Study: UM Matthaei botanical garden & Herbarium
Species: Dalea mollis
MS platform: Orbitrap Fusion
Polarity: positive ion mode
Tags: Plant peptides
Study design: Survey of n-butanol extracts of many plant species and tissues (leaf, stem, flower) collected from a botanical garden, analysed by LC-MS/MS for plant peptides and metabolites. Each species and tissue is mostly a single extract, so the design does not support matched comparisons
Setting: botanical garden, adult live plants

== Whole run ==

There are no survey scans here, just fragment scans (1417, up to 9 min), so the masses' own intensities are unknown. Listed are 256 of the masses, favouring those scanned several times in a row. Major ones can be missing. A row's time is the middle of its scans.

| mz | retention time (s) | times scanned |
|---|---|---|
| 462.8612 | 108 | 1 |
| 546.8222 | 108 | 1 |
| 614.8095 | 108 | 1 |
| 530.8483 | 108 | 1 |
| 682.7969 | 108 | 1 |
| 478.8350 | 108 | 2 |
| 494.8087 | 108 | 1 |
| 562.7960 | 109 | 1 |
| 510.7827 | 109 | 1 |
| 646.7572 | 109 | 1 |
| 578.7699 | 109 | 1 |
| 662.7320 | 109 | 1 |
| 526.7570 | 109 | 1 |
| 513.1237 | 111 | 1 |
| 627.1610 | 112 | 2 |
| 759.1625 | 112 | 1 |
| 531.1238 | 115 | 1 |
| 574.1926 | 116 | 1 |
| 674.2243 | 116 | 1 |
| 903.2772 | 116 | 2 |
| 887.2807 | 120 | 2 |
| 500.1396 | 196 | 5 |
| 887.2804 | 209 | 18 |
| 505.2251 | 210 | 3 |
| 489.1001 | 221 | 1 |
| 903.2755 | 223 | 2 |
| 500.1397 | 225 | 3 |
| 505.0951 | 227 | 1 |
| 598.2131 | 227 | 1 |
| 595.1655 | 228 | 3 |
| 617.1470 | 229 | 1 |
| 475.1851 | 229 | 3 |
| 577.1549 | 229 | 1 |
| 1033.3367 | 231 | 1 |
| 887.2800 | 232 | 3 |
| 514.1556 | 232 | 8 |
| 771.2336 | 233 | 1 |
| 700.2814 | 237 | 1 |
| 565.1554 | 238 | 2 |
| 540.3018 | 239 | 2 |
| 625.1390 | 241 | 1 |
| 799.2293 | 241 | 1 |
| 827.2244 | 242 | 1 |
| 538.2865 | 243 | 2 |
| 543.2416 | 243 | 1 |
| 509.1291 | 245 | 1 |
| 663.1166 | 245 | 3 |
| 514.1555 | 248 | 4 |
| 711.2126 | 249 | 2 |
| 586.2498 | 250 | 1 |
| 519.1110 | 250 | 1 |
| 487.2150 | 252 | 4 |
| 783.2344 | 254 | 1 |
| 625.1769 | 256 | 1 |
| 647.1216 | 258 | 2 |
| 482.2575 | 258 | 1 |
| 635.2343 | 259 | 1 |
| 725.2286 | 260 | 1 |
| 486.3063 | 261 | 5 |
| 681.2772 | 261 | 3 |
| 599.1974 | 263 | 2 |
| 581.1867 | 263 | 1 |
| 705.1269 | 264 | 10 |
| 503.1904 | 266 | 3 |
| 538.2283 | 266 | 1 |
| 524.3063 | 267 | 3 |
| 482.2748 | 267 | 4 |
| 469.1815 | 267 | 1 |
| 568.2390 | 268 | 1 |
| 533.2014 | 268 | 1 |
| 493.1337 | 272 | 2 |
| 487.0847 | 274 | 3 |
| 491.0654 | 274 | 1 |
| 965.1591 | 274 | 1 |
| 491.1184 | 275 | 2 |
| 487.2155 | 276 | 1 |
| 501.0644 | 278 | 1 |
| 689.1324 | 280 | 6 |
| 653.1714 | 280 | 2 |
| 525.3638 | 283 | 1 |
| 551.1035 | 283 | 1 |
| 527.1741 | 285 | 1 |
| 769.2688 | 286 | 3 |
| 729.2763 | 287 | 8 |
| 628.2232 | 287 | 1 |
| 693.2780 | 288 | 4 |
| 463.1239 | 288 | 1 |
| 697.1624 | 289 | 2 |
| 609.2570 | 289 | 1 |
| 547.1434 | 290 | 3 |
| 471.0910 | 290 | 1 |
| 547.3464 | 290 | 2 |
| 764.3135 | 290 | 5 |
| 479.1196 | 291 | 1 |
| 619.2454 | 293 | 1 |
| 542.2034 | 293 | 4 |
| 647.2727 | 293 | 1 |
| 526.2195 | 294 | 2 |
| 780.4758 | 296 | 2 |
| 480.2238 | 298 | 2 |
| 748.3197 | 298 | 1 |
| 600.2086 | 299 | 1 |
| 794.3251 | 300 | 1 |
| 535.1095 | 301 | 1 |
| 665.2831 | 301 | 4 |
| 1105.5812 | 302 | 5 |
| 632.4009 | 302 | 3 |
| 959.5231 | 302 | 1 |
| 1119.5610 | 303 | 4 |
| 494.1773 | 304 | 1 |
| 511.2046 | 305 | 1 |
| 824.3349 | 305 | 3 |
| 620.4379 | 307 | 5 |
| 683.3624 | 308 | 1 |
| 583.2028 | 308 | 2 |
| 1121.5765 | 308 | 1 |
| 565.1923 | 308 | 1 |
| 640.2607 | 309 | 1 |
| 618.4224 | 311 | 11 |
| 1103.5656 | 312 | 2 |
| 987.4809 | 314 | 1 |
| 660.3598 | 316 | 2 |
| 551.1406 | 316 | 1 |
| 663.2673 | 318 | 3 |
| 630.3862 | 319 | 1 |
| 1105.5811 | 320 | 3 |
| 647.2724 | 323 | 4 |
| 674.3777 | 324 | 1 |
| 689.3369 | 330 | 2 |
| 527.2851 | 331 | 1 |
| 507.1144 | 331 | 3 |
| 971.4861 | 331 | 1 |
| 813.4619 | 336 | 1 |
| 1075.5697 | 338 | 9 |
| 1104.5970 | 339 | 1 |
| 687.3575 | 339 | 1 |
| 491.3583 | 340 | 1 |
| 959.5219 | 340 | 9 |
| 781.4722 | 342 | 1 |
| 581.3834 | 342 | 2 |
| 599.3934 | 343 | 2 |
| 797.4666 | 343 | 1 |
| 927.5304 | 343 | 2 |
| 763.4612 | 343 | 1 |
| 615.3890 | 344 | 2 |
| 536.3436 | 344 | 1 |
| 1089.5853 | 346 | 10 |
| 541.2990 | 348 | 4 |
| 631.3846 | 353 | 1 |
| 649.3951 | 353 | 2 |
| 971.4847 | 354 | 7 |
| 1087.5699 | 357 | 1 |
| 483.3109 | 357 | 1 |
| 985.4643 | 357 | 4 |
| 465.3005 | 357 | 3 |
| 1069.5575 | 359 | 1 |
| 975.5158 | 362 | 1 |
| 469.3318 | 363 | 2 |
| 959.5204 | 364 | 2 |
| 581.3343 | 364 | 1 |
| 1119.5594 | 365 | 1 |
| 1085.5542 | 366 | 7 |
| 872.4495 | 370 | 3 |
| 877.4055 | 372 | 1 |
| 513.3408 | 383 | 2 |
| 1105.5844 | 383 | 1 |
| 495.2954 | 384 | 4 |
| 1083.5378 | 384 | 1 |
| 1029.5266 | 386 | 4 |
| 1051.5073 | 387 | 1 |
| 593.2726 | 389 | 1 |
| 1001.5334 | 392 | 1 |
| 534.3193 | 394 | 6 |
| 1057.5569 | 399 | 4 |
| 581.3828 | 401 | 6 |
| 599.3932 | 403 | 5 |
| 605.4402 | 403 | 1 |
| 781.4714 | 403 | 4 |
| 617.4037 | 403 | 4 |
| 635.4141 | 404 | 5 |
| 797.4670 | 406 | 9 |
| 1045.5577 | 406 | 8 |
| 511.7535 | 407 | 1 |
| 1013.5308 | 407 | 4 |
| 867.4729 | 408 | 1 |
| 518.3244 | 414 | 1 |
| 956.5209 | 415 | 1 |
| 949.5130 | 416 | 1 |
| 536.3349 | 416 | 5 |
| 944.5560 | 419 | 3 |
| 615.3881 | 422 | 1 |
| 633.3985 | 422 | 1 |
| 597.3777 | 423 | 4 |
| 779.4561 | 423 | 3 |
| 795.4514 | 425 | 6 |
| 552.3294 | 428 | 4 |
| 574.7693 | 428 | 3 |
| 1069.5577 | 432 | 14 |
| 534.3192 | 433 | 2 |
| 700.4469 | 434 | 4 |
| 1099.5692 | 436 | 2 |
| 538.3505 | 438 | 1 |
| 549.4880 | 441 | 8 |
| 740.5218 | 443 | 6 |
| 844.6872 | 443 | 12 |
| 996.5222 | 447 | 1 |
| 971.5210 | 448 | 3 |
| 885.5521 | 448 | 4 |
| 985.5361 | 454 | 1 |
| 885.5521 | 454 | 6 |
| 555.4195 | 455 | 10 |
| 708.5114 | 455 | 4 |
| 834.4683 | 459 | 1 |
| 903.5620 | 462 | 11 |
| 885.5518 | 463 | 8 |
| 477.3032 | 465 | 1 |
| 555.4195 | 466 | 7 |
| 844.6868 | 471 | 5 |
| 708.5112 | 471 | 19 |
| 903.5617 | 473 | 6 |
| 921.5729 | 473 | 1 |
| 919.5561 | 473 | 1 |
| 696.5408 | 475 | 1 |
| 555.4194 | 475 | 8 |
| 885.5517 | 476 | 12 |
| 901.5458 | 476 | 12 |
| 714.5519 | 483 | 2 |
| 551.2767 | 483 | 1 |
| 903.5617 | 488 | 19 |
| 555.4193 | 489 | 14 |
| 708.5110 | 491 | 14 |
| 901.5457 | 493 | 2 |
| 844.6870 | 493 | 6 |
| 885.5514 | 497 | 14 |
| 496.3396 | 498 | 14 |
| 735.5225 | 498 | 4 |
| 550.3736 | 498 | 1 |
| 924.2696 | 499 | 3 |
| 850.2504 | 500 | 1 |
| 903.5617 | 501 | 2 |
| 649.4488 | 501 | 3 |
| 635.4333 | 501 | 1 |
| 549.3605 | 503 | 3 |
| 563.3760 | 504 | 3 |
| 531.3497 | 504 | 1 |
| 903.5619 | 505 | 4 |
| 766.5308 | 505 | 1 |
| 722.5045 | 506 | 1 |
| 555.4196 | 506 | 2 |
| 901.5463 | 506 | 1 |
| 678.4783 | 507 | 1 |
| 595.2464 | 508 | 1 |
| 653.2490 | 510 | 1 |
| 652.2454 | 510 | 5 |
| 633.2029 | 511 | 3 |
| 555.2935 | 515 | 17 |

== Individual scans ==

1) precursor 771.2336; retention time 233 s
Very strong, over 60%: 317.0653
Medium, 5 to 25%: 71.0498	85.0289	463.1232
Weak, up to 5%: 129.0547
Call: Tentatively COc1cc(-c2oc3cc(OC4OC(COC5OC(C)C(O)C(O)C5O)C(O)C(O)C4O)cc(O)c3c(=O)c2OC2OC(C)C(O)C(O)C2O)ccc1O or a related isomer (C34H42O20, [M+H]+).
Annotated peaks:
  71.0498 C4H7O+
  85.0289 C4H5O2+
  129.0547 C6H9O3+
  317.0653 C16H13O7+
  463.1232 C22H23O11+

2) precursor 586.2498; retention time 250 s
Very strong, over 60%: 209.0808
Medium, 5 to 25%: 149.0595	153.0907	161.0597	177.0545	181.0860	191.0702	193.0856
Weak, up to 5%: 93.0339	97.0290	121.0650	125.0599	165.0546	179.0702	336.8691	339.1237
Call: Tentatively Citrusin B, COc1cc(C(O)C(CO)Oc2c(OC)cc(C=CCO)cc2OC)ccc1OC1OC(CO)C(O)C(O)C1O or a related isomer (C27H36O13, [M+NH4]+).
Annotated peaks:
  93.0339 C6H5O+
  149.0595 C9H9O2+
  153.0907 C9H13O2+
  161.0597 C10H9O2+
  177.0545 C10H9O3+
  181.0860 C10H13O3+
  191.0702 C11H11O3+
  193.0856 C11H13O3+
  209.0808 C11H13O4+
Candidates for C27H36O13 [M+NH4]+, with the chance of each:
  Citrusin B, COc1cc(C(O)C(CO)Oc2c(OC)cc(C=CCO)cc2OC)ccc1OC1OC(CO)C(O)C(O)C1O (0.30)
  Guaiacylglycerol beta-sinapyl ether 7-O-glucoside, COc1cc(C(OC2OC(CO)C(O)C(O)C2O)C(CO)Oc2c(OC)cc(C=CCO)cc2OC)ccc1O (0.11)
  COc1cc(C(O)C(CO)Oc2c(OC)cc(C=CCOC3OC(CO)C(O)C(O)C3O)cc2OC)ccc1O (0.03)
  none of these (0.56)

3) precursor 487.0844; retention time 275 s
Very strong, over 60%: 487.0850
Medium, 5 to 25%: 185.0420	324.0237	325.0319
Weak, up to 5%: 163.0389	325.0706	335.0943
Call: Tentatively Hyperoside, O=c1c(OC2OC(CO)C(O)C(O)C2O)c(-c2ccc(O)c(O)c2)oc2cc(O)cc(O)c12 or a related isomer (C21H20O12, [M+Na]+).
Annotated peaks:
  185.0420 C6H10NaO5+
  324.0237 C15H9NaO7+•
  325.0319 C15H10NaO7+ (loss of C6H10O5)
  325.0706 C18H13O6+ (loss of C3H7NaO6)
  487.0850 precursor

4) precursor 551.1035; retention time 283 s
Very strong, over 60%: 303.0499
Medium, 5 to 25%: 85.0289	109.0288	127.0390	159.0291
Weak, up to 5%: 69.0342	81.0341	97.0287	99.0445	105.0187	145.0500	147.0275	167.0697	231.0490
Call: [M+H]+, C24H22O15, O=C(O)CC(=O)OCC1OC(Oc2c(-c3ccc(O)c(O)c3)oc3cc(O)cc(O)c3c2=O)C(O)C(O)C1O, Quercetin 3-O-malonylglucoside [level 2] Regioisomers cannot be ruled out by MS2.
Annotated peaks:
  69.0342 C4H5O+
  81.0341 C5H5O+
  85.0289 C4H5O2+
  97.0287 C5H5O2+
  99.0445 C5H7O2+
  105.0187 C3H5O4+
  109.0288 C6H5O2+
  127.0390 C6H7O3+
  145.0500 C6H9O4+
  159.0291 C6H7O5+
  231.0490 C9H11O7+
  303.0499 C15H11O7+

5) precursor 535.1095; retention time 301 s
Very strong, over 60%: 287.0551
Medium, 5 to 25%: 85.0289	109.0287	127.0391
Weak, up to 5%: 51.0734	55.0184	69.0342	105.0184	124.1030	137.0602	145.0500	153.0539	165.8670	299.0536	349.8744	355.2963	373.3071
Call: [M+H]+ of C24H22O14; probably UNII-Y21Y84KXUM, O=C(O)CC(=O)OCC1OC(Oc2c(-c3ccc(O)cc3)oc3cc(O)cc(O)c3c2=O)C(O)C(O)C1O or a near isomer.
Annotated peaks:
  85.0289 C4H5O2+
  109.0287 C6H5O2+
  127.0391 C6H7O3+
  287.0551 C15H11O6+

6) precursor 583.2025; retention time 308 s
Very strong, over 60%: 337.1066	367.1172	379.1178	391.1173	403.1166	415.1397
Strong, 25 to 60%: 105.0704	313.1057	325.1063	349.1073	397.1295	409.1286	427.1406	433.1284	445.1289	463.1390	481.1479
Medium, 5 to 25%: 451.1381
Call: [M+H]+ of C27H34O14, probably O=C(CCc1ccccc1)c1c(O)c(C2OC(CO)C(O)C(O)C2O)c(O)c(C2OC(CO)C(O)C(O)C2O)c1O.

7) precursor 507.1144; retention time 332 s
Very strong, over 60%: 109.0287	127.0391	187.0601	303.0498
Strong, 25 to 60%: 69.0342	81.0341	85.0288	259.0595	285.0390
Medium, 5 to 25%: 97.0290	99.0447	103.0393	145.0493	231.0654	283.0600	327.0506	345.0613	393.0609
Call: [M+H]+ of C23H22O13; probably Quercetin-3-O-glucosyl-6''-acetate, CC(=O)OCC1OC(Oc2c(-c3ccc(O)c(O)c3)oc3cc(O)cc(O)c3c2=O)C(O)C(O)C1O or a near isomer.
Annotated peaks:
  69.0342 C4H5O+
  81.0341 C5H5O+
  85.0288 C4H5O2+
  97.0290 C5H5O2+
  99.0447 C5H7O2+
  103.0393 C4H7O3+
  109.0287 C6H5O2+
  127.0391 C6H7O3+
  145.0493 C6H9O4+
  187.0601 C8H11O5+
  231.0654 C13H11O4+
  259.0595 C14H11O5+
  283.0600 C16H11O5+
  285.0390 C15H9O6+
  303.0498 C15H11O7+
  327.0506 C17H11O7+ (loss of C6H12O6)
  345.0613 C17H13O8+ (loss of C6H10O5)
  393.0609 C21H13O8+
Candidates for C23H22O13 [M+H]+, with the chance of each:
  Quercetin-3-O-glucosyl-6''-acetate, CC(=O)OCC1OC(Oc2c(-c3ccc(O)c(O)c3)oc3cc(O)cc(O)c3c2=O)C(O)C(O)C1O (0.10)
  none of these (0.90)

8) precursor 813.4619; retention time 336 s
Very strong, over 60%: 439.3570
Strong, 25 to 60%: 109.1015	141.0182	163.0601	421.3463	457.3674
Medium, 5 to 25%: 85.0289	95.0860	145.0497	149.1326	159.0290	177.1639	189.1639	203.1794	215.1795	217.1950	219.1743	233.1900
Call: Tentatively Kudzusaponin SA1, CC1(C)CC2C3=CCC4C5(C)CCC(OC6OC(C(=O)O)C(O)C(O)C6OC6OC(CO)C(O)C(O)C6O)C(C)(CO)C5CCC4(C)C3(C)CCC2(C)C(O)C1O or a related isomer (C42H68O15, [M+H]+).
Annotated peaks:
  85.0289 C4H5O2+
  95.0860 C7H11+
  109.1015 C8H13+
  141.0182 C6H5O4+
  145.0497 C6H9O4+
  149.1326 C11H17+
  159.0290 C6H7O5+
  163.0601 C6H11O5+
  177.1639 C13H21+
  189.1639 C14H21+
  203.1794 C15H23+
  215.1795 C16H23+
  217.1950 C16H25+
  219.1743 C15H23O+
  233.1900 C16H25O+
  421.3463 C30H45O+
  439.3570 C30H47O2+
  457.3674 C30H49O3+
Candidates for C42H68O15 [M+H]+, with the chance of each:
  Kudzusaponin SA1, CC1(C)CC2C3=CCC4C5(C)CCC(OC6OC(C(=O)O)C(O)C(O)C6OC6OC(CO)C(O)C(O)C6O)C(C)(CO)C5CCC4(C)C3(C)CCC2(C)C(O)C1O (0.16)
  none of these (0.84)

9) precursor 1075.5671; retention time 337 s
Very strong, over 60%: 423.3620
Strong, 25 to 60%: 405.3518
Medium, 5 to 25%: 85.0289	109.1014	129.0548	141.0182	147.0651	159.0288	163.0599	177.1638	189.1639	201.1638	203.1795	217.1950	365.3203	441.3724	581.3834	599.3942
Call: [M+H]+ of C53H86O22; probably CC1OC(OC2CC(C)(C)CC3C4=CCC5C6(C)CCC(OC7OC(C(=O)O)C(O)C(O)C7OC7OC(CO)C(O)C(O)C7OC7OCC(O)C(O)C7O)C(C)(CO)C6CCC5(C)C4(C)CCC23C)C(O)C(O)C1O or a near isomer.
Annotated peaks:
  85.0289 C4H5O2+
  109.1014 C8H13+
  129.0548 C6H9O3+
  141.0182 C6H5O4+
  147.0651 C6H11O4+
  159.0288 C6H7O5+
  163.0599 C6H11O5+
  177.1638 C13H21+
  189.1639 C14H21+
  201.1638 C15H21+
  203.1795 C15H23+
  217.1950 C16H25+
  365.3203 C27H41+
  405.3518 C30H45+
  423.3620 C30H47O+
  441.3724 C30H49O2+
  599.3942 C36H55O7+

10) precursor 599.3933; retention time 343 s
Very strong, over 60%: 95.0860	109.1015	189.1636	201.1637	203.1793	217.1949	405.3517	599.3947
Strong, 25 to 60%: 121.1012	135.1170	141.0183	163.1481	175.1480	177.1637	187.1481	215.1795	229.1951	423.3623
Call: Tentatively soyasapogenol B 3-O-beta-glucuronide, CC1(C)CC(O)C2(C)CCC3(C)C(=CCC4C5(C)CCC(OC6OC(C(=O)O)C(O)C(O)C6O)C(C)(CO)C5CCC43C)C2C1 or a related isomer (C36H58O9, [M+H-2H2O]+).
Annotated peaks:
  95.0860 C7H11+
  109.1015 C8H13+
  121.1012 C9H13+
  135.1170 C10H15+
  141.0183 C6H5O4+
  163.1481 C12H19+
  175.1480 C13H19+
  177.1637 C13H21+
  187.1481 C14H19+
  189.1636 C14H21+
  201.1637 C15H21+
  203.1793 C15H23+
  215.1795 C16H23+
  217.1949 C16H25+
  229.1951 C17H25+
  405.3517 C30H45+ (loss of C6H10O7)
  423.3623 C30H47O+ (loss of C6H8O6)
  599.3947 precursor
Candidates for C36H58O9 [M+H-2H2O]+, with the chance of each:
  soyasapogenol B 3-O-beta-glucuronide, CC1(C)CC(O)C2(C)CCC3(C)C(=CCC4C5(C)CCC(OC6OC(C(=O)O)C(O)C(O)C6O)C(C)(CO)C5CCC43C)C2C1 (0.24)
  none of these (0.76)

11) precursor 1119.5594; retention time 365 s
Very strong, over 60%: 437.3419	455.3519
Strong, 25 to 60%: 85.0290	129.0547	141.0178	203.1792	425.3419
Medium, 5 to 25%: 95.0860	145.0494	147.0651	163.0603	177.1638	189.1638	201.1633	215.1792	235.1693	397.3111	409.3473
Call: Tentatively Lablaboside B, CC1OC(OC2C(OC3C(OC4CCC5(C)C(CCC6(C)C5CC=C5C7CC(C)(C)CCC7(C(=O)OC7OC(CO)C(O)C(O)C7O)CCC56C)C4(C)CO)OC(C(=O)O)C(O)C3O)OC(CO)C(O)C2O)C(O)C(O)C1O or a related isomer (C54H86O24, [M+H]+).
Annotated peaks:
  85.0290 C4H5O2+
  95.0860 C7H11+
  129.0547 C6H9O3+
  141.0178 C6H5O4+
  145.0494 C6H9O4+
  147.0651 C6H11O4+
  163.0603 C6H11O5+
  177.1638 C13H21+
  189.1638 C14H21+
  201.1633 C15H21+
  203.1792 C15H23+
  215.1792 C16H23+
  235.1693 C15H23O2+
  397.3111 C27H41O2+
  409.3473 C29H45O+
  425.3419 C29H45O2+
  437.3419 C30H45O2+
  455.3519 C30H47O3+

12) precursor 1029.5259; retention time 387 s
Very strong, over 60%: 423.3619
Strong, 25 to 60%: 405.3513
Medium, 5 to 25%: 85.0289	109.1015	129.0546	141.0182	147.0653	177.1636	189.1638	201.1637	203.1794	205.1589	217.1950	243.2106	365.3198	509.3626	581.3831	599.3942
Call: [M+H]+ of C51H80O21; probably Pisumsaponin I, CC1OC(OC2C(OC3C(OC4CCC5(C)C(CCC6(C)C5CC=C5C7CC(C)(C)CC(OC(=O)CC(=O)O)C7(C)CCC56C)C4(C)CO)OC(C(=O)O)C(O)C3O)OC(CO)C(O)C2O)C(O)C(O)C1O or a near isomer.
Annotated peaks:
  85.0289 C4H5O2+
  109.1015 C8H13+
  129.0546 C6H9O3+
  141.0182 C6H5O4+
  147.0653 C6H11O4+
  177.1636 C13H21+
  189.1638 C14H21+
  201.1637 C15H21+
  203.1794 C15H23+
  205.1589 C14H21O+
  217.1950 C16H25+
  243.2106 C18H27+
  365.3198 C27H41+
  405.3513 C30H45+
  423.3619 C30H47O+
  509.3626 C33H49O4+
  581.3831 C36H53O6+
  599.3942 C36H55O7+
Candidates for C51H80O21 [M+H]+, with the chance of each:
  Pisumsaponin I, CC1OC(OC2C(OC3C(OC4CCC5(C)C(CCC6(C)C5CC=C5C7CC(C)(C)CC(OC(=O)CC(=O)O)C7(C)CCC56C)C4(C)CO)OC(C(=O)O)C(O)C3O)OC(CO)C(O)C2O)C(O)C(O)C1O (0.08)
  3-(4'O-Malonyl)Rha(1-2)Gal(1-2)GluA-Soyasaponenol B( NMR), CC1OC(OC2C(OC3C(OC4CCC5(C)C(CCC6(C)C5CC=C5C7CC(C)(C)CC(O)C7(C)CCC56C)C4(C)CO)OC(C(=O)O)C(O)C3O)OC(CO)C(O)C2O)C(O)C(O)C1OC(=O)CC(=O)O (0.06)
  none of these (0.86)

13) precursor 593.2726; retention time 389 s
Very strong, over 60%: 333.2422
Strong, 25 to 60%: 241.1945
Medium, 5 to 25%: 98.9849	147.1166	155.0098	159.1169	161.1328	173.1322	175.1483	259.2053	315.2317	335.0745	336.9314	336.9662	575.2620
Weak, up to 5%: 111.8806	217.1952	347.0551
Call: Likely the lipid LPI 18:4 (C27H45O12P, [M+H]+).
Annotated peaks:
  98.9849 H4O4P+
  147.1166 C11H15+
  155.0098 C3H8O5P+
  159.1169 C12H15+
  161.1328 C12H17+
  173.1322 C13H17+
  175.1483 C13H19+
  217.1952 C16H25+
  241.1945 C18H25+
  259.2053 C18H27O+
  315.2317 C21H31O2+
  333.2422 C21H33O3+
  335.0745 C9H20O11P+
  575.2620 C27H44O11P+ (loss of H2O)

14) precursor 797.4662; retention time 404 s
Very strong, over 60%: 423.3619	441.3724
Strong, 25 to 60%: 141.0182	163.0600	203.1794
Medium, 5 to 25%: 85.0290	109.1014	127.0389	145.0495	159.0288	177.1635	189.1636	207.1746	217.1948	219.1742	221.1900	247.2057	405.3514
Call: Tentatively Soyasaponin III, CC1(C)CC(O)C2(C)CCC3(C)C(=CCC4C5(C)CCC(OC6OC(C(=O)O)C(O)C(O)C6OC6OC(CO)C(O)C(O)C6O)C(C)(CO)C5CCC43C)C2C1 or a related isomer (C42H68O14, [M+H]+).
Annotated peaks:
  85.0290 C4H5O2+
  109.1014 C8H13+
  127.0389 C6H7O3+
  141.0182 C6H5O4+
  145.0495 C6H9O4+
  159.0288 C6H7O5+
  163.0600 C6H11O5+
  177.1635 C13H21+
  189.1636 C14H21+
  203.1794 C15H23+
  207.1746 C14H23O+
  217.1948 C16H25+
  219.1742 C15H23O+
  221.1900 C15H25O+
  247.2057 C17H27O+
  405.3514 C30H45+
  423.3619 C30H47O+
  441.3724 C30H49O2+

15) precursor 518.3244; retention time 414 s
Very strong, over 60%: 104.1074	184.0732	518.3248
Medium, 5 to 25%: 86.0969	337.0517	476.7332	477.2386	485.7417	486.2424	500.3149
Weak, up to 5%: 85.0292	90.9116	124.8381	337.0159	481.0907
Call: Fragments are those of a lysophosphatidylcholine. Mass fits LPC 18:3, C26H48NO7P, as [M+H]+.
Annotated peaks:
  86.0969 C5H12N+
  104.1074 C5H14NO+
  184.0732 C5H15NO4P+
  500.3149 C26H47NO6P+ (loss of H2O)
  518.3248 precursor

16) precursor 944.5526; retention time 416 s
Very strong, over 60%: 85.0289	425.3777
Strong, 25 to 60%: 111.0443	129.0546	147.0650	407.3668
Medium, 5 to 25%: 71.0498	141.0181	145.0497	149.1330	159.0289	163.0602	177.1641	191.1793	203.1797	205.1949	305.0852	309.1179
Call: C48H78O17, [M+NH4]+, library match (level 2). SMILES OC1C(O)C(C)OC(OC2C(OC3C(OC4CCC5(C)C(CCC6(C)C5CC=C5C7CC(C)(C)CC(O)C7(C)CCC56C)C4(C)C)OC(C(=O)O)C(O)C3O)OC(CO)C(O)C2O)C1O No standard was run, so an isomer is possible.
Annotated peaks:
  71.0498 C4H7O+
  85.0289 C4H5O2+
  111.0443 C6H7O2+
  129.0546 C6H9O3+
  141.0181 C6H5O4+
  145.0497 C6H9O4+
  147.0650 C6H11O4+
  159.0289 C6H7O5+
  163.0602 C6H11O5+
  177.1641 C13H21+
  191.1793 C14H23+
  203.1797 C15H23+
  205.1949 C15H25+
  309.1179 C12H21O9+
  407.3668 C30H47+
  425.3777 C30H49O+

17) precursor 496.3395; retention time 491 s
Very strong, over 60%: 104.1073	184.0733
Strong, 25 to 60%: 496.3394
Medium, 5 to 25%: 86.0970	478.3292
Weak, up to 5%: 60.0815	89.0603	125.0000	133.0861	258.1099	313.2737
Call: lysophosphatidylcholine; LPC 16:0; C24H50NO7P; [M+H]+.
Annotated peaks:
  86.0970 C5H12N+
  104.1073 C5H14NO+
  184.0733 C5H15NO4P+
  478.3292 C24H49NO6P+ (loss of H2O)
  496.3394 precursor

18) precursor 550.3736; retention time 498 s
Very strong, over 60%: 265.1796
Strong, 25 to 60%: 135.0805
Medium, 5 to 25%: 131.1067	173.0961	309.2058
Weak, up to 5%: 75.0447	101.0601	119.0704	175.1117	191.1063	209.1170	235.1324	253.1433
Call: [M+NH4]+ of C31H48O7; best candidate, uncertain: CCCCOCCOCC(O)COc1ccc(C(C)(C)c2ccc(OCC(O)COCCCC)cc2)cc1. Likely class: Benzene and substituted derivatives.
Annotated peaks:
  131.1067 C7H15O2+
  135.0805 C9H11O+
  173.0961 C12H13O+
  253.1433 C14H21O4+
  265.1796 C16H25O3+
  309.2058 C18H29O4+
Candidates for C31H48O7 [M+NH4]+, with the chance of each:
  CCCCOCCOCC(O)COc1ccc(C(C)(C)c2ccc(OCC(O)COCCCC)cc2)cc1 (0.65)
  CC(C)COCCOCC(O)COc1ccc(C(C)(C)c2ccc(OCC(O)COCC(C)C)cc2)cc1 (in silico) (0.03)
  none of these (0.32)

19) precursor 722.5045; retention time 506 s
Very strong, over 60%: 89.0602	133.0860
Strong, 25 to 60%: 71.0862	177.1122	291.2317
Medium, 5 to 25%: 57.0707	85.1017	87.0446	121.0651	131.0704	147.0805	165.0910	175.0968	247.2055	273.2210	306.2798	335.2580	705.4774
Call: Tentatively CCCCCCCCCc1ccc(OCCOCCOCCOCCOCCOCCOCCOCCOCCOCCOCCO)cc1 or a related isomer (C37H68O12, [M+NH4]+).
Annotated peaks:
  57.0707 C4H9+
  71.0862 C5H11+
  85.1017 C6H13+
  87.0446 C4H7O2+
  89.0602 C4H9O2+
  121.0651 C8H9O+
  131.0704 C6H11O3+
  133.0860 C6H13O3+
  147.0805 C10H11O+
  165.0910 C10H13O2+
  175.0968 C8H15O4+
  177.1122 C8H17O4+
  247.2055 C17H27O+
  273.2210 C19H29O+
  291.2317 C19H31O2+
  306.2798 C20H36NO+
  335.2580 C21H35O3+
  705.4774 C37H69O12+ (loss of NH3)
Candidates for C37H68O12 [M+NH4]+, with the chance of each:
  CCCCCCCCCc1ccc(OCCOCCOCCOCCOCCOCCOCCOCCOCCOCCOCCO)cc1 (0.37)
  CCCCCCC(C)(C)c1ccc(OCCOCCOCCOCCOCCOCCOCCOCCOCCOCCOCCO)cc1 (0.11)
  CCC(C)CCC(CC)c1ccc(OCCOCCOCCOCCOCCOCCOCCOCCOCCOCCOCCO)cc1 (0.06)
  none of these (0.46)

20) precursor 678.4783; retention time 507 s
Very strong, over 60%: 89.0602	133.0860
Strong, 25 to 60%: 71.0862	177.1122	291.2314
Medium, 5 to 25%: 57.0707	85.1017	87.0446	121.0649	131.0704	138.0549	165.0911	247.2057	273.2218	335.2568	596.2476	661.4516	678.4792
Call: Tentatively CCCCCCCCCc1ccc(OCCOCCOCCOCCOCCOCCOCCOCCOCCOCCO)cc1 or a related isomer (C35H64O11, [M+NH4]+).
Annotated peaks:
  57.0707 C4H9+
  71.0862 C5H11+
  85.1017 C6H13+
  87.0446 C4H7O2+
  89.0602 C4H9O2+
  121.0649 C8H9O+
  131.0704 C6H11O3+
  133.0860 C6H13O3+
  165.0911 C10H13O2+
  177.1122 C8H17O4+
  247.2057 C17H27O+
  273.2218 C19H29O+
  291.2314 C19H31O2+
  335.2568 C21H35O3+
  661.4516 C35H65O11+ (loss of NH3)
  678.4792 precursor
Candidates for C35H64O11 [M+NH4]+, with the chance of each:
  CCCCCCCCCc1ccc(OCCOCCOCCOCCOCCOCCOCCOCCOCCOCCO)cc1 (0.17)
  CCCCCCC(C)(C)c1ccc(OCCOCCOCCOCCOCCOCCOCCOCCOCCOCCO)cc1 (0.14)
  CC(C)CC(C)CC(C)c1ccc(OCCOCCOCCOCCOCCOCCOCCOCCOCCOCCO)cc1 (0.06)
  none of these (0.63)

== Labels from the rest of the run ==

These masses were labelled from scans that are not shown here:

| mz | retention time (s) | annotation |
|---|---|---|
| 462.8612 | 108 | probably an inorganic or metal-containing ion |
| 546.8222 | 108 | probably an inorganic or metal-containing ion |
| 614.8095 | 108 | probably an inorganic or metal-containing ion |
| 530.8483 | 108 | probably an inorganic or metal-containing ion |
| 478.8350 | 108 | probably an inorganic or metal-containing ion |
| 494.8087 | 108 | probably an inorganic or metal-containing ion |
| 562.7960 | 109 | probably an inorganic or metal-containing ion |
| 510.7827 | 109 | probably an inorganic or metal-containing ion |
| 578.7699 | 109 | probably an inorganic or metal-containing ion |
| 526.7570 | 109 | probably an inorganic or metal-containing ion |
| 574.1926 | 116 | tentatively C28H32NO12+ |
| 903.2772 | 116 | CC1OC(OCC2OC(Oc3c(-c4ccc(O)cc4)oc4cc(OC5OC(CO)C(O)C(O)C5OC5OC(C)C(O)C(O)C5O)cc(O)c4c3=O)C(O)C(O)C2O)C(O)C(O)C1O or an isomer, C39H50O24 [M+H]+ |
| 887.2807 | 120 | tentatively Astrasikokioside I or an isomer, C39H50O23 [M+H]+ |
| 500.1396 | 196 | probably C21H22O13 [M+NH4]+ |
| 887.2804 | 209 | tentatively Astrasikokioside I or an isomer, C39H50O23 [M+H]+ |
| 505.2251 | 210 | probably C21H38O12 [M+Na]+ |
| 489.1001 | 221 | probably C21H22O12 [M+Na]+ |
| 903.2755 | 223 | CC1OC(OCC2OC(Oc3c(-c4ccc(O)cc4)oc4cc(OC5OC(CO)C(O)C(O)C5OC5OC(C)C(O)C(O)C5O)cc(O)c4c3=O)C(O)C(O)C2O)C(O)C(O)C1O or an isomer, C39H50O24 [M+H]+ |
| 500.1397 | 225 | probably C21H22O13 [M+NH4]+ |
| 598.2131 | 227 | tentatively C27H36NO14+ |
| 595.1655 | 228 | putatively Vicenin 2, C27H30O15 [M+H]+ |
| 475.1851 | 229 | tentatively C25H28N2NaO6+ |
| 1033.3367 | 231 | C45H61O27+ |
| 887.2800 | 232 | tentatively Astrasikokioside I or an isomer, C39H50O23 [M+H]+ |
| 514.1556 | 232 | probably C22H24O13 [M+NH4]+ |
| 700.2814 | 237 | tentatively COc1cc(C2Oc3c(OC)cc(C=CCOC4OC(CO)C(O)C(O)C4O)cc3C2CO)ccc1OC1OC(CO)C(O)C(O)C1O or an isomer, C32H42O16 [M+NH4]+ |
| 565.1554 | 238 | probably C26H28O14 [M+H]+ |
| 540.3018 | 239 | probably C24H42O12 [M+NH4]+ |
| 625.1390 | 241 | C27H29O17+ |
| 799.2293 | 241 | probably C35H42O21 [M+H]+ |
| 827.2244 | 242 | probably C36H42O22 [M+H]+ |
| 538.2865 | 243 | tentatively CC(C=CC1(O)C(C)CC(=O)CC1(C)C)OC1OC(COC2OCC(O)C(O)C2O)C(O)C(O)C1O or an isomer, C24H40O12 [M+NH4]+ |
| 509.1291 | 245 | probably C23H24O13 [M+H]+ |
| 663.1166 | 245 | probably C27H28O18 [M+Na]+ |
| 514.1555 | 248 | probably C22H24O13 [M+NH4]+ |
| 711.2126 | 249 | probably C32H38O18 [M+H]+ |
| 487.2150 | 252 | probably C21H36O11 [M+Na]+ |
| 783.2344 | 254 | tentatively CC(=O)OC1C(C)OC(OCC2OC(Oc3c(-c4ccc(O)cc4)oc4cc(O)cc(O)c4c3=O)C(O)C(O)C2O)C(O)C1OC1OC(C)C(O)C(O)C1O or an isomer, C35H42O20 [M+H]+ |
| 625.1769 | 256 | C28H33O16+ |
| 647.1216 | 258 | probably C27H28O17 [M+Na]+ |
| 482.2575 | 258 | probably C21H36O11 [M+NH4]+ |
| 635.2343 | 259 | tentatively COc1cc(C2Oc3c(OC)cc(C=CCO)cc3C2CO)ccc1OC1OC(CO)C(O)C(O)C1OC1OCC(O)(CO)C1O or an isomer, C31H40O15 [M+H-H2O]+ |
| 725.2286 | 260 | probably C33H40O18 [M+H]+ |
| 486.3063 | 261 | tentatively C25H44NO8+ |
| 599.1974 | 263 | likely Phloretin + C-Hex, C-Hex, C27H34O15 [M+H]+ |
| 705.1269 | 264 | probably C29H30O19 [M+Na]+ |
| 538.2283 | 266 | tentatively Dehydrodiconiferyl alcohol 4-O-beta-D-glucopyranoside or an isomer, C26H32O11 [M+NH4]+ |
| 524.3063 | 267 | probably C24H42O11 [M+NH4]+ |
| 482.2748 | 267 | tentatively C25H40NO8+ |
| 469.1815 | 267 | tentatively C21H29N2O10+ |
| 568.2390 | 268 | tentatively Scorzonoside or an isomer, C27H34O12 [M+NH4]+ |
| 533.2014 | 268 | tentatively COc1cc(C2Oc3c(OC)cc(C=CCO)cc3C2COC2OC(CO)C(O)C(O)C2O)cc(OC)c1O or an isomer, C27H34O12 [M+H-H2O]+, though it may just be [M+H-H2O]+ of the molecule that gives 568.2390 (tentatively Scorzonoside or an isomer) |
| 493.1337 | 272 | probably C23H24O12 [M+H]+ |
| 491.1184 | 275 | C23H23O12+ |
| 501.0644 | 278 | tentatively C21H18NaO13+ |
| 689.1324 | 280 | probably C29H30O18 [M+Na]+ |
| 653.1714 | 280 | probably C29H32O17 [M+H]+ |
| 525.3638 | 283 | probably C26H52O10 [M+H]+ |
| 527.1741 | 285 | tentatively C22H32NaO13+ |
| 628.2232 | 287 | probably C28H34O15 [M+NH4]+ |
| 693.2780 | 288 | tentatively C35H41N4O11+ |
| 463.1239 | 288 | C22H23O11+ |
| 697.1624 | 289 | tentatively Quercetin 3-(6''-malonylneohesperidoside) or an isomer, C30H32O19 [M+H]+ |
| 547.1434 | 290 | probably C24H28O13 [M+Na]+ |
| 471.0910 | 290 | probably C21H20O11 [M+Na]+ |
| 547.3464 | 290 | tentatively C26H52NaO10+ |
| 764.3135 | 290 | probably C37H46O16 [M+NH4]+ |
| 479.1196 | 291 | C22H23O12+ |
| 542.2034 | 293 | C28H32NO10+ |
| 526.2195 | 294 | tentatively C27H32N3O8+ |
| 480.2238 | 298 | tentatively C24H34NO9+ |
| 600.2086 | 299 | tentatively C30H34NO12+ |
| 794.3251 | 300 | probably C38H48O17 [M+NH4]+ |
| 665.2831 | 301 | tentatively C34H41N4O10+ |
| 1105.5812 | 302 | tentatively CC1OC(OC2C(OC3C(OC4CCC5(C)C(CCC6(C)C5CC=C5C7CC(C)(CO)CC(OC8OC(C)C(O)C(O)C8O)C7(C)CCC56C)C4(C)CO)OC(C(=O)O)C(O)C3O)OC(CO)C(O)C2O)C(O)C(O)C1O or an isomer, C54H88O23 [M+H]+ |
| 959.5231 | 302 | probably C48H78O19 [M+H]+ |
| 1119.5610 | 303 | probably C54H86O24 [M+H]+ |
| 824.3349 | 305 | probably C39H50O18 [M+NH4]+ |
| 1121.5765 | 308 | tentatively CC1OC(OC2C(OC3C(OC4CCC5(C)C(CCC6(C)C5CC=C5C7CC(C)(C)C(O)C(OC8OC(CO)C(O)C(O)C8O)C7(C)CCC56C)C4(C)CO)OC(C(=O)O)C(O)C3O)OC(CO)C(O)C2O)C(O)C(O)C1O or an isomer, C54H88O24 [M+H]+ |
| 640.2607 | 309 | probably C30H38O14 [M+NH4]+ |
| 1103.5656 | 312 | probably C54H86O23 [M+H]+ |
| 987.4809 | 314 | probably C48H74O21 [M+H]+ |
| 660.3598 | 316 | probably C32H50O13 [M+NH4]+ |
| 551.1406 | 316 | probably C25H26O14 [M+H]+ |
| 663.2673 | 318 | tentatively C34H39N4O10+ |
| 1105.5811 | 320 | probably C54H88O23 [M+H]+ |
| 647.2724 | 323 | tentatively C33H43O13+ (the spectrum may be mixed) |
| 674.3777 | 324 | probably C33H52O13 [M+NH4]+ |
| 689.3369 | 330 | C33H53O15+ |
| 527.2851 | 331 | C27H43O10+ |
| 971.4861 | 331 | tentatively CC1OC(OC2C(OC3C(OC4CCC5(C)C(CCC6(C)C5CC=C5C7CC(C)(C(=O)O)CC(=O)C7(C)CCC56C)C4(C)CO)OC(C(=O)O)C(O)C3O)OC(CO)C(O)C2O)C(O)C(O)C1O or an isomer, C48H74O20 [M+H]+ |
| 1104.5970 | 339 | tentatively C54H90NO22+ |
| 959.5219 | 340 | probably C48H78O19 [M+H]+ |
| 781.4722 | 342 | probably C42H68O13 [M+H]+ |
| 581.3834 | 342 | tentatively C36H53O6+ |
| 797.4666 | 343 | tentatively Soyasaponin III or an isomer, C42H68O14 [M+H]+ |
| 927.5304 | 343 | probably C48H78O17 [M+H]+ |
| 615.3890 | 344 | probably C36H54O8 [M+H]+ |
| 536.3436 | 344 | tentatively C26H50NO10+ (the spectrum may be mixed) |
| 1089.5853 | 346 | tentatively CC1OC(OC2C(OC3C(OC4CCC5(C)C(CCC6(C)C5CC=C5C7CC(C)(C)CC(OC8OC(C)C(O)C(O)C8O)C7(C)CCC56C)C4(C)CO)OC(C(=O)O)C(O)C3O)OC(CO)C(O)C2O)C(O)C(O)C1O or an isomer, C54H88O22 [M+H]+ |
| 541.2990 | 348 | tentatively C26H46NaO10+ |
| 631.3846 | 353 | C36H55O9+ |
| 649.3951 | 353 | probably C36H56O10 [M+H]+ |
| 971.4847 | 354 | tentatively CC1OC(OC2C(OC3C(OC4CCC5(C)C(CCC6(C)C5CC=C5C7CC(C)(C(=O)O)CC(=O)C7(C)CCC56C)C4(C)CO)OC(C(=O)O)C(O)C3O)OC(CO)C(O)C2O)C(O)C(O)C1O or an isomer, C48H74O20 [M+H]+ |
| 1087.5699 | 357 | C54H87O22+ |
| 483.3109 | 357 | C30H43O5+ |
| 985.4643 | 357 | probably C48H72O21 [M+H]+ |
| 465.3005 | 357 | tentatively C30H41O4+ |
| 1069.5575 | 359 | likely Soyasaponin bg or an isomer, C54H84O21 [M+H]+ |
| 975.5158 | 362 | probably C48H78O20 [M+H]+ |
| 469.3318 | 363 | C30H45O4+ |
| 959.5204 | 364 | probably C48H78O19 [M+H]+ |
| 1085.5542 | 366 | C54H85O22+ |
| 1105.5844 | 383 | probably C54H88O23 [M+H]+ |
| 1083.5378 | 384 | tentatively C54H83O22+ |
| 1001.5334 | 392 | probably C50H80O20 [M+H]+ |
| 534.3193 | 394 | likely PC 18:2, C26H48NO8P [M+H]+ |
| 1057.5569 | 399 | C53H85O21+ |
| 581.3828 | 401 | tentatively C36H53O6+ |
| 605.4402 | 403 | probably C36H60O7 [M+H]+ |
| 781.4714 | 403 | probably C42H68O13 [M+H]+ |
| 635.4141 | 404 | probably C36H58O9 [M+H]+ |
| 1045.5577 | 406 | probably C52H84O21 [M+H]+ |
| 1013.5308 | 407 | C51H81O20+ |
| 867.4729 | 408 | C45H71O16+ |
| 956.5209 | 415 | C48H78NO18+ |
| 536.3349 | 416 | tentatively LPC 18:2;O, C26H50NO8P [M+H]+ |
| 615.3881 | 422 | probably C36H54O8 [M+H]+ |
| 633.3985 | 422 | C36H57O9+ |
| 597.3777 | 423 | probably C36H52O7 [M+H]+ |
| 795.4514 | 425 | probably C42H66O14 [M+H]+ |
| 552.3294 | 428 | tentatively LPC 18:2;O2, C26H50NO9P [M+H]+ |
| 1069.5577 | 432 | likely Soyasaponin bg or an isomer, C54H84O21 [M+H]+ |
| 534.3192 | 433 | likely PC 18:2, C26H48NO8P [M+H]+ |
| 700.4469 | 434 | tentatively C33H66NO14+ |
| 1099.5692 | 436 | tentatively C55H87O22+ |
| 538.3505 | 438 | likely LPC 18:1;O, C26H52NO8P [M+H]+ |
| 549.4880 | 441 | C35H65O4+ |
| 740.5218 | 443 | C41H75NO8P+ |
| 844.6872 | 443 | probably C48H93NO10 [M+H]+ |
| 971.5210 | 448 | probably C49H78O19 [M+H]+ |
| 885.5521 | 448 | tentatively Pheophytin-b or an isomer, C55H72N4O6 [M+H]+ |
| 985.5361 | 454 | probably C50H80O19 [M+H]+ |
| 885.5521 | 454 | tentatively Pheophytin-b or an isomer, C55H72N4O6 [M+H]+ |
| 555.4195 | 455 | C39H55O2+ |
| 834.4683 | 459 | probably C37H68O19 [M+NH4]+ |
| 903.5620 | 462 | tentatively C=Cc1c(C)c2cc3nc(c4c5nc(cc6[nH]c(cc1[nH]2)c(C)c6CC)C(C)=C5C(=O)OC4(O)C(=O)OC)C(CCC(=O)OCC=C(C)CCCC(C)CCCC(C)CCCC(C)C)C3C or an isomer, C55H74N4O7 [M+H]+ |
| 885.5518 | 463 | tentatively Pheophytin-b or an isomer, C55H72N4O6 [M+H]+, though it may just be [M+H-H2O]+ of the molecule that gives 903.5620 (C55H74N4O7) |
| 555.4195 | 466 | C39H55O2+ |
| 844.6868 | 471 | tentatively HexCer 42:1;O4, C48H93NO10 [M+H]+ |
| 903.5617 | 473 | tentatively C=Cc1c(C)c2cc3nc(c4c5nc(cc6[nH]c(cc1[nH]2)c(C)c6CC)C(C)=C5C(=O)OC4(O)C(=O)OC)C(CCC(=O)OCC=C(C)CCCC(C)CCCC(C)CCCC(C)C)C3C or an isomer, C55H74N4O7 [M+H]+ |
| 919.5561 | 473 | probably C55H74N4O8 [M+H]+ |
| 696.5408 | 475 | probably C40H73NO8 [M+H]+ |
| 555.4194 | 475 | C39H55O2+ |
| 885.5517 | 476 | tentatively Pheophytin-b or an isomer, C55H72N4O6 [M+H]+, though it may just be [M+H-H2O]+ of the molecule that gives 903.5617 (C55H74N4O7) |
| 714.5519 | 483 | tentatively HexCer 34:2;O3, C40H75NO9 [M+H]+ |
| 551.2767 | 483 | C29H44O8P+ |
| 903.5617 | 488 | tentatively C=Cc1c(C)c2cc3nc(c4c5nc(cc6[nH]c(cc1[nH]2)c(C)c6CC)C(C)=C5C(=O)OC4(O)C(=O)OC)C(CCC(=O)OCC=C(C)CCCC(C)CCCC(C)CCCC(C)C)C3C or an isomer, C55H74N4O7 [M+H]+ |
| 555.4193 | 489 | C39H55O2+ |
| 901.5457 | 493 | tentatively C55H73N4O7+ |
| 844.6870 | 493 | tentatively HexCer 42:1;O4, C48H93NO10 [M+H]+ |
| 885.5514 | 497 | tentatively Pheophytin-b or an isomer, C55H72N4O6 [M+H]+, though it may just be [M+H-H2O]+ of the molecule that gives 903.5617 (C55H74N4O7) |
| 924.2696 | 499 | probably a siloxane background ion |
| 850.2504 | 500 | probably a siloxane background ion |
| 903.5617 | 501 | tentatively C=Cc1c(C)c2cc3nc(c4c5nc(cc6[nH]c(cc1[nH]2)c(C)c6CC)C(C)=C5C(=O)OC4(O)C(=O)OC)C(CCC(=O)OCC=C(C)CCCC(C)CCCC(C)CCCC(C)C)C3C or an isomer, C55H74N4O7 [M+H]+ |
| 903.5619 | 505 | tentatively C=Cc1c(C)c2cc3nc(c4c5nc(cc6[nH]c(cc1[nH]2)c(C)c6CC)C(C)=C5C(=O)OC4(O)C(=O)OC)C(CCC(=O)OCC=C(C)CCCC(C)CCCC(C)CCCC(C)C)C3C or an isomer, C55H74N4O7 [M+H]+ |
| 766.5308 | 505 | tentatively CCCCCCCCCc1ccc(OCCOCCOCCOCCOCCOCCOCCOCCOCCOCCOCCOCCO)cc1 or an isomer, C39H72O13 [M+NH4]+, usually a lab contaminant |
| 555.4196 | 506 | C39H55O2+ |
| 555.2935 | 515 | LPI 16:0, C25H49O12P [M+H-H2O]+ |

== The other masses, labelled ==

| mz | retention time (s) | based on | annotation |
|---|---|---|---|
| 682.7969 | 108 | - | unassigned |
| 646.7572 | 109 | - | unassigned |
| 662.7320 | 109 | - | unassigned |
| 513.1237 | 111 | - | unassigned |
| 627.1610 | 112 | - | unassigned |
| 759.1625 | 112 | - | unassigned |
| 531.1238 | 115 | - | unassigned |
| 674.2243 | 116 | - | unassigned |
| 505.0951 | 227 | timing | probably [M+Na]+ of the molecule that gives 500.1397 (C21H22O13) |
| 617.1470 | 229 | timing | probably [M+Na]+ of the molecule that gives 595.1655 (putatively Vicenin 2) |
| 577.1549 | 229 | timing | probably [M+H-H2O]+ of the molecule that gives 595.1655 (putatively Vicenin 2) |
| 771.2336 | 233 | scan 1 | tentatively COc1cc(-c2oc3cc(OC4OC(COC5OC(C)C(O)C(O)C5O)C(O)C(O)C4O)cc(O)c3c(=O)c2OC2OC(C)C(O)C(O)C2O)ccc1O or an isomer, C34H42O20 [M+H]+ |
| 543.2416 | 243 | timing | probably [M+Na]+ of the molecule that gives 538.2865 (C24H40O12) |
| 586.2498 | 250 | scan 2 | tentatively Citrusin B or an isomer, C27H36O13 [M+NH4]+ |
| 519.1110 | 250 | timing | probably [M+Na]+ of the molecule that gives 514.1555 (C22H24O13) |
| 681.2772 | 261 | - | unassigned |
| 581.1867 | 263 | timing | probably [M+H-H2O]+ of the molecule that gives 599.1974 (likely Phloretin + C-Hex, C-Hex) |
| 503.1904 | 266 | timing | probably [M+H-H2O]+ of the molecule that gives 538.2283 (C26H32O11) |
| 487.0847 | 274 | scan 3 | tentatively Hyperoside or an isomer, C21H20O12 [M+Na]+ |
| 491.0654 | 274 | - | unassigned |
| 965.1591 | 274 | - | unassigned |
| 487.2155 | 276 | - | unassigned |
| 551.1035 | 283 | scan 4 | putatively Quercetin 3-O-malonylglucoside or an isomer, C24H22O15 [M+H]+ |
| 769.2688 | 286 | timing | probably [M+Na]+ of the molecule that gives 764.3135 (C37H46O16) |
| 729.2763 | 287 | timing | probably [M+H-H2O]+ of the molecule that gives 764.3135 (C37H46O16) |
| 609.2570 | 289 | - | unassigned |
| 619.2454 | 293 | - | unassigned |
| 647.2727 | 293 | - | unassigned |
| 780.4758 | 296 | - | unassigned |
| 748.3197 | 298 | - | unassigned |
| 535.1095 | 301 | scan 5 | likely UNII-Y21Y84KXUM or an isomer, C24H22O14 [M+H]+ |
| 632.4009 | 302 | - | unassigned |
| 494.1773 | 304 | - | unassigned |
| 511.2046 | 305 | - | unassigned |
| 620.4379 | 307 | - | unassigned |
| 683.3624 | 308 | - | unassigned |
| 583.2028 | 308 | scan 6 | likely O=C(CCc1ccccc1)c1c(O)c(C2OC(CO)C(O)C(O)C2O)c(O)c(C2OC(CO)C(O)C(O)C2O)c1O, C27H34O14 [M+H]+ |
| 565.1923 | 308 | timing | probably [M+H-H2O]+ of the molecule that gives 583.2028 (C27H34O14) |
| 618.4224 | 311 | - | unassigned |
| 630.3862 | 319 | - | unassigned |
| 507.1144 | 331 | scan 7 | likely Quercetin-3-O-glucosyl-6''-acetate or an isomer, C23H22O13 [M+H]+ |
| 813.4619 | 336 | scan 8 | tentatively Kudzusaponin SA1 or an isomer, C42H68O15 [M+H]+ |
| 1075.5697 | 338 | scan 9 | likely CC1OC(OC2CC(C)(C)CC3C4=CCC5C6(C)CCC(OC7OC(C(=O)O)C(O)C(O)C7OC7OC(CO)C(O)C(O)C7OC7OCC(O)C(O)C7O)C(C)(CO)C6CCC5(C)C4(C)CCC23C)C(O)C(O)C1O or an isomer, C53H86O22 [M+H]+ |
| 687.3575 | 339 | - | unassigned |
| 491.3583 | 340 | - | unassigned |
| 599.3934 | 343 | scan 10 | tentatively soyasapogenol B 3-O-beta-glucuronide or an isomer, C36H58O9 [M+H-2H2O]+ |
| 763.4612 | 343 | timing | probably [M+H-H2O]+ of the molecule that gives 781.4722 (C42H68O13) |
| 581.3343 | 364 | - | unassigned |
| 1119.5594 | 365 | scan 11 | tentatively Lablaboside B or an isomer, C54H86O24 [M+H]+ |
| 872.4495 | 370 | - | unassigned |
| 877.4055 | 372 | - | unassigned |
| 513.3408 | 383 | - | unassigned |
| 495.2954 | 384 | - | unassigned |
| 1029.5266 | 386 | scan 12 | likely Pisumsaponin I or an isomer, C51H80O21 [M+H]+ |
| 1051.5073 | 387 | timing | probably [M+Na]+ of the molecule that gives 1029.5266 (likely Pisumsaponin I or an isomer) |
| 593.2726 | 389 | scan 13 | likely LPI 18:4, C27H45O12P [M+H]+ |
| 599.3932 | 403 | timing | probably [M+H-2H2O]+ of the molecule that gives 635.4141 (C36H58O9) |
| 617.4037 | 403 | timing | probably [M+H-H2O]+ of the molecule that gives 635.4141 (C36H58O9) |
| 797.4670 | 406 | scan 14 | tentatively Soyasaponin III or an isomer, C42H68O14 [M+H]+ |
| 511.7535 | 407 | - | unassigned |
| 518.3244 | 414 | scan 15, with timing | LPC 18:3, C26H48NO7P [M+H]+, though it may just be [M+H-H2O]+ of the molecule that gives 536.3349 (tentatively LPC 18:2;O) |
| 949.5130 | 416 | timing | probably [M+Na]+ of the molecule that gives 944.5560 (C48H78O17) |
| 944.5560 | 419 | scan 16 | putatively CC1OC(OC2C(OC3C(OC4CCC5(C)C(CCC6(C)C5CC=C5C7CC(C)(C)CC(O)C7(C)CCC56C)C4(C)C)OC(C(=O)O)C(O)C3O)OC(CO)C(O)C2O)C(O)C(O)C1O or an isomer, C48H78O17 [M+NH4]+ |
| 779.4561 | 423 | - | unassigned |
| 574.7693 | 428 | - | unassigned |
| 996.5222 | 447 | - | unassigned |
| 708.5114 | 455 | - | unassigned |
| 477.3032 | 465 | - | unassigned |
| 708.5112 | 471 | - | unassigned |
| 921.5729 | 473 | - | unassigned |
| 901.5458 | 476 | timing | probably [M+H-H2O]+ of the molecule that gives 919.5561 (C55H74N4O8) |
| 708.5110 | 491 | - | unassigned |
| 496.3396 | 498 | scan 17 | LPC 16:0, C24H50NO7P [M+H]+ |
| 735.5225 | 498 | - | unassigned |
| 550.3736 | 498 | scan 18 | tentatively CCCCOCCOCC(O)COc1ccc(C(C)(C)c2ccc(OCC(O)COCCCC)cc2)cc1, C31H48O7 [M+NH4]+, usually a lab contaminant |
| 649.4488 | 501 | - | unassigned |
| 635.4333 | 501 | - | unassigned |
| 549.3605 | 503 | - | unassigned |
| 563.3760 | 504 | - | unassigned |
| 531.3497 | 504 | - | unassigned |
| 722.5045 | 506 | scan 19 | tentatively CCCCCCCCCc1ccc(OCCOCCOCCOCCOCCOCCOCCOCCOCCOCCOCCO)cc1 or an isomer, C37H68O12 [M+NH4]+, usually a lab contaminant |
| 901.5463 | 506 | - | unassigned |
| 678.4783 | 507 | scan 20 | tentatively CCCCCCCCCc1ccc(OCCOCCOCCOCCOCCOCCOCCOCCOCCOCCO)cc1 or an isomer, C35H64O11 [M+NH4]+, usually a lab contaminant |
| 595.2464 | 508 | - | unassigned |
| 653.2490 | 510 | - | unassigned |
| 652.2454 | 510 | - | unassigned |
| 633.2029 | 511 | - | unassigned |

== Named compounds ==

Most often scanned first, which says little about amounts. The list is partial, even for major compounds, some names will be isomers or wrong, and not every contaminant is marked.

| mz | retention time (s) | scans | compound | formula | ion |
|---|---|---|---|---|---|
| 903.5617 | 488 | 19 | tentatively C=Cc1c(C)c2cc3nc(c4c5nc(cc6[nH]c(cc1[nH]2)c(C)c6CC)C(C)=C5C(=O)OC4(O)C(=O)OC)C(CCC(=O)OCC=C(C)CCCC(C)CCCC(C)CCCC(C)C)C3C or an isomer | C55H74N4O7 | [M+H]+ |
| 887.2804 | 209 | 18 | tentatively Astrasikokioside I or an isomer | C39H50O23 | [M+H]+ |
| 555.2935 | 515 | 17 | LPI 16:0 | C25H49O12P | [M+H-H2O]+ |
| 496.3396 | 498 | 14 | LPC 16:0 | C24H50NO7P | [M+H]+ |
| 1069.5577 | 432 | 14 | likely Soyasaponin bg or an isomer | C54H84O21 | [M+H]+ |
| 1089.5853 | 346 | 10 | tentatively CC1OC(OC2C(OC3C(OC4CCC5(C)C(CCC6(C)C5CC=C5C7CC(C)(C)CC(OC8OC(C)C(O)C(O)C8O)C7(C)CCC56C)C4(C)CO)OC(C(=O)O)C(O)C3O)OC(CO)C(O)C2O)C(O)C(O)C1O or an isomer | C54H88O22 | [M+H]+ |
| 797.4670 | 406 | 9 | tentatively Soyasaponin III or an isomer | C42H68O14 | [M+H]+ |
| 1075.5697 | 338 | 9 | likely CC1OC(OC2CC(C)(C)CC3C4=CCC5C6(C)CCC(OC7OC(C(=O)O)C(O)C(O)C7OC7OC(CO)C(O)C(O)C7OC7OCC(O)C(O)C7O)C(C)(CO)C6CCC5(C)C4(C)CCC23C)C(O)C(O)C1O or an isomer | C53H86O22 | [M+H]+ |
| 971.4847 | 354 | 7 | tentatively CC1OC(OC2C(OC3C(OC4CCC5(C)C(CCC6(C)C5CC=C5C7CC(C)(C(=O)O)CC(=O)C7(C)CCC56C)C4(C)CO)OC(C(=O)O)C(O)C3O)OC(CO)C(O)C2O)C(O)C(O)C1O or an isomer | C48H74O20 | [M+H]+ |
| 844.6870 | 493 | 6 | tentatively HexCer 42:1;O4 | C48H93NO10 | [M+H]+ |
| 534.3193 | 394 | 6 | likely PC 18:2 | C26H48NO8P | [M+H]+ |
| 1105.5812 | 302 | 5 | tentatively CC1OC(OC2C(OC3C(OC4CCC5(C)C(CCC6(C)C5CC=C5C7CC(C)(CO)CC(OC8OC(C)C(O)C(O)C8O)C7(C)CCC56C)C4(C)CO)OC(C(=O)O)C(O)C3O)OC(CO)C(O)C2O)C(O)C(O)C1O or an isomer | C54H88O23 | [M+H]+ |
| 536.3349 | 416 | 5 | tentatively LPC 18:2;O | C26H50NO8P | [M+H]+ |
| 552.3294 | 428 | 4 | tentatively LPC 18:2;O2 | C26H50NO9P | [M+H]+ |
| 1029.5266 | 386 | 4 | likely Pisumsaponin I or an isomer | C51H80O21 | [M+H]+ |
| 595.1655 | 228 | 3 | putatively Vicenin 2 | C27H30O15 | [M+H]+ |
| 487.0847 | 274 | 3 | tentatively Hyperoside or an isomer | C21H20O12 | [M+Na]+ |
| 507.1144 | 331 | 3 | likely Quercetin-3-O-glucosyl-6''-acetate or an isomer | C23H22O13 | [M+H]+ |
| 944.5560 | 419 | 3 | putatively CC1OC(OC2C(OC3C(OC4CCC5(C)C(CCC6(C)C5CC=C5C7CC(C)(C)CC(O)C7(C)CCC56C)C4(C)C)OC(C(=O)O)C(O)C3O)OC(CO)C(O)C2O)C(O)C(O)C1O or an isomer | C48H78O17 | [M+NH4]+ |
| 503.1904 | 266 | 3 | tentatively Dehydrodiconiferyl alcohol 4-O-beta-D-glucopyranoside or an isomer | C26H32O11 | probably [M+H-H2O]+ |
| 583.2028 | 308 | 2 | likely O=C(CCc1ccccc1)c1c(O)c(C2OC(CO)C(O)C(O)C2O)c(O)c(C2OC(CO)C(O)C(O)C2O)c1O | C27H34O14 | [M+H]+ |
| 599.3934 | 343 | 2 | tentatively soyasapogenol B 3-O-beta-glucuronide or an isomer | C36H58O9 | [M+H-2H2O]+ |
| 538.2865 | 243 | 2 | tentatively CC(C=CC1(O)C(C)CC(=O)CC1(C)C)OC1OC(COC2OCC(O)C(O)C2O)C(O)C(O)C1O or an isomer | C24H40O12 | [M+NH4]+ |
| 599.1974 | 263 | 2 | likely Phloretin + C-Hex, C-Hex | C27H34O15 | [M+H]+ |
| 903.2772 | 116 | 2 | CC1OC(OCC2OC(Oc3c(-c4ccc(O)cc4)oc4cc(OC5OC(CO)C(O)C(O)C5OC5OC(C)C(O)C(O)C5O)cc(O)c4c3=O)C(O)C(O)C2O)C(O)C(O)C1O or an isomer | C39H50O24 | [M+H]+ |
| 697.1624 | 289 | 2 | tentatively Quercetin 3-(6''-malonylneohesperidoside) or an isomer | C30H32O19 | [M+H]+ |
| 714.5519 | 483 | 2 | tentatively HexCer 34:2;O3 | C40H75NO9 | [M+H]+ |
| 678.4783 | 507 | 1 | tentatively CCCCCCCCCc1ccc(OCCOCCOCCOCCOCCOCCOCCOCCOCCOCCO)cc1 or an isomer, usually a lab contaminant | C35H64O11 | [M+NH4]+ |
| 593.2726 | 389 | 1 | likely LPI 18:4 | C27H45O12P | [M+H]+ |
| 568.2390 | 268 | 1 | tentatively Scorzonoside or an isomer | C27H34O12 | [M+NH4]+ |
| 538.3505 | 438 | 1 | likely LPC 18:1;O | C26H52NO8P | [M+H]+ |
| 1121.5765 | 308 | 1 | tentatively CC1OC(OC2C(OC3C(OC4CCC5(C)C(CCC6(C)C5CC=C5C7CC(C)(C)C(O)C(OC8OC(CO)C(O)C(O)C8O)C7(C)CCC56C)C4(C)CO)OC(C(=O)O)C(O)C3O)OC(CO)C(O)C2O)C(O)C(O)C1O or an isomer | C54H88O24 | [M+H]+ |
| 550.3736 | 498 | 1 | tentatively CCCCOCCOCC(O)COc1ccc(C(C)(C)c2ccc(OCC(O)COCCCC)cc2)cc1, usually a lab contaminant | C31H48O7 | [M+NH4]+ |
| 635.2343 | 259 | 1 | tentatively COc1cc(C2Oc3c(OC)cc(C=CCO)cc3C2CO)ccc1OC1OC(CO)C(O)C(O)C1OC1OCC(O)(CO)C1O or an isomer | C31H40O15 | [M+H-H2O]+ |
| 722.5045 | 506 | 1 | tentatively CCCCCCCCCc1ccc(OCCOCCOCCOCCOCCOCCOCCOCCOCCOCCOCCO)cc1 or an isomer, usually a lab contaminant | C37H68O12 | [M+NH4]+ |
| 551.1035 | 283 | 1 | putatively Quercetin 3-O-malonylglucoside or an isomer | C24H22O15 | [M+H]+ |
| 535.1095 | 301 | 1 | likely UNII-Y21Y84KXUM or an isomer | C24H22O14 | [M+H]+ |
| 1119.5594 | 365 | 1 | tentatively Lablaboside B or an isomer | C54H86O24 | [M+H]+ |
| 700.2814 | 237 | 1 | tentatively COc1cc(C2Oc3c(OC)cc(C=CCOC4OC(CO)C(O)C(O)C4O)cc3C2CO)ccc1OC1OC(CO)C(O)C(O)C1O or an isomer | C32H42O16 | [M+NH4]+ |
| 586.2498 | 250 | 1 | tentatively Citrusin B or an isomer | C27H36O13 | [M+NH4]+ |
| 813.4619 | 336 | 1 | tentatively Kudzusaponin SA1 or an isomer | C42H68O15 | [M+H]+ |
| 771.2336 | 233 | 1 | tentatively COc1cc(-c2oc3cc(OC4OC(COC5OC(C)C(O)C(O)C5O)C(O)C(O)C4O)cc(O)c3c(=O)c2OC2OC(C)C(O)C(O)C2O)ccc1O or an isomer | C34H42O20 | [M+H]+ |
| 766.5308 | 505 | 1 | tentatively CCCCCCCCCc1ccc(OCCOCCOCCOCCOCCOCCOCCOCCOCCOCCOCCOCCO)cc1 or an isomer, usually a lab contaminant | C39H72O13 | [M+NH4]+ |
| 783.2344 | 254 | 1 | tentatively CC(=O)OC1C(C)OC(OCC2OC(Oc3c(-c4ccc(O)cc4)oc4cc(O)cc(O)c4c3=O)C(O)C(O)C2O)C(O)C1OC1OC(C)C(O)C(O)C1O or an isomer | C35H42O20 | [M+H]+ |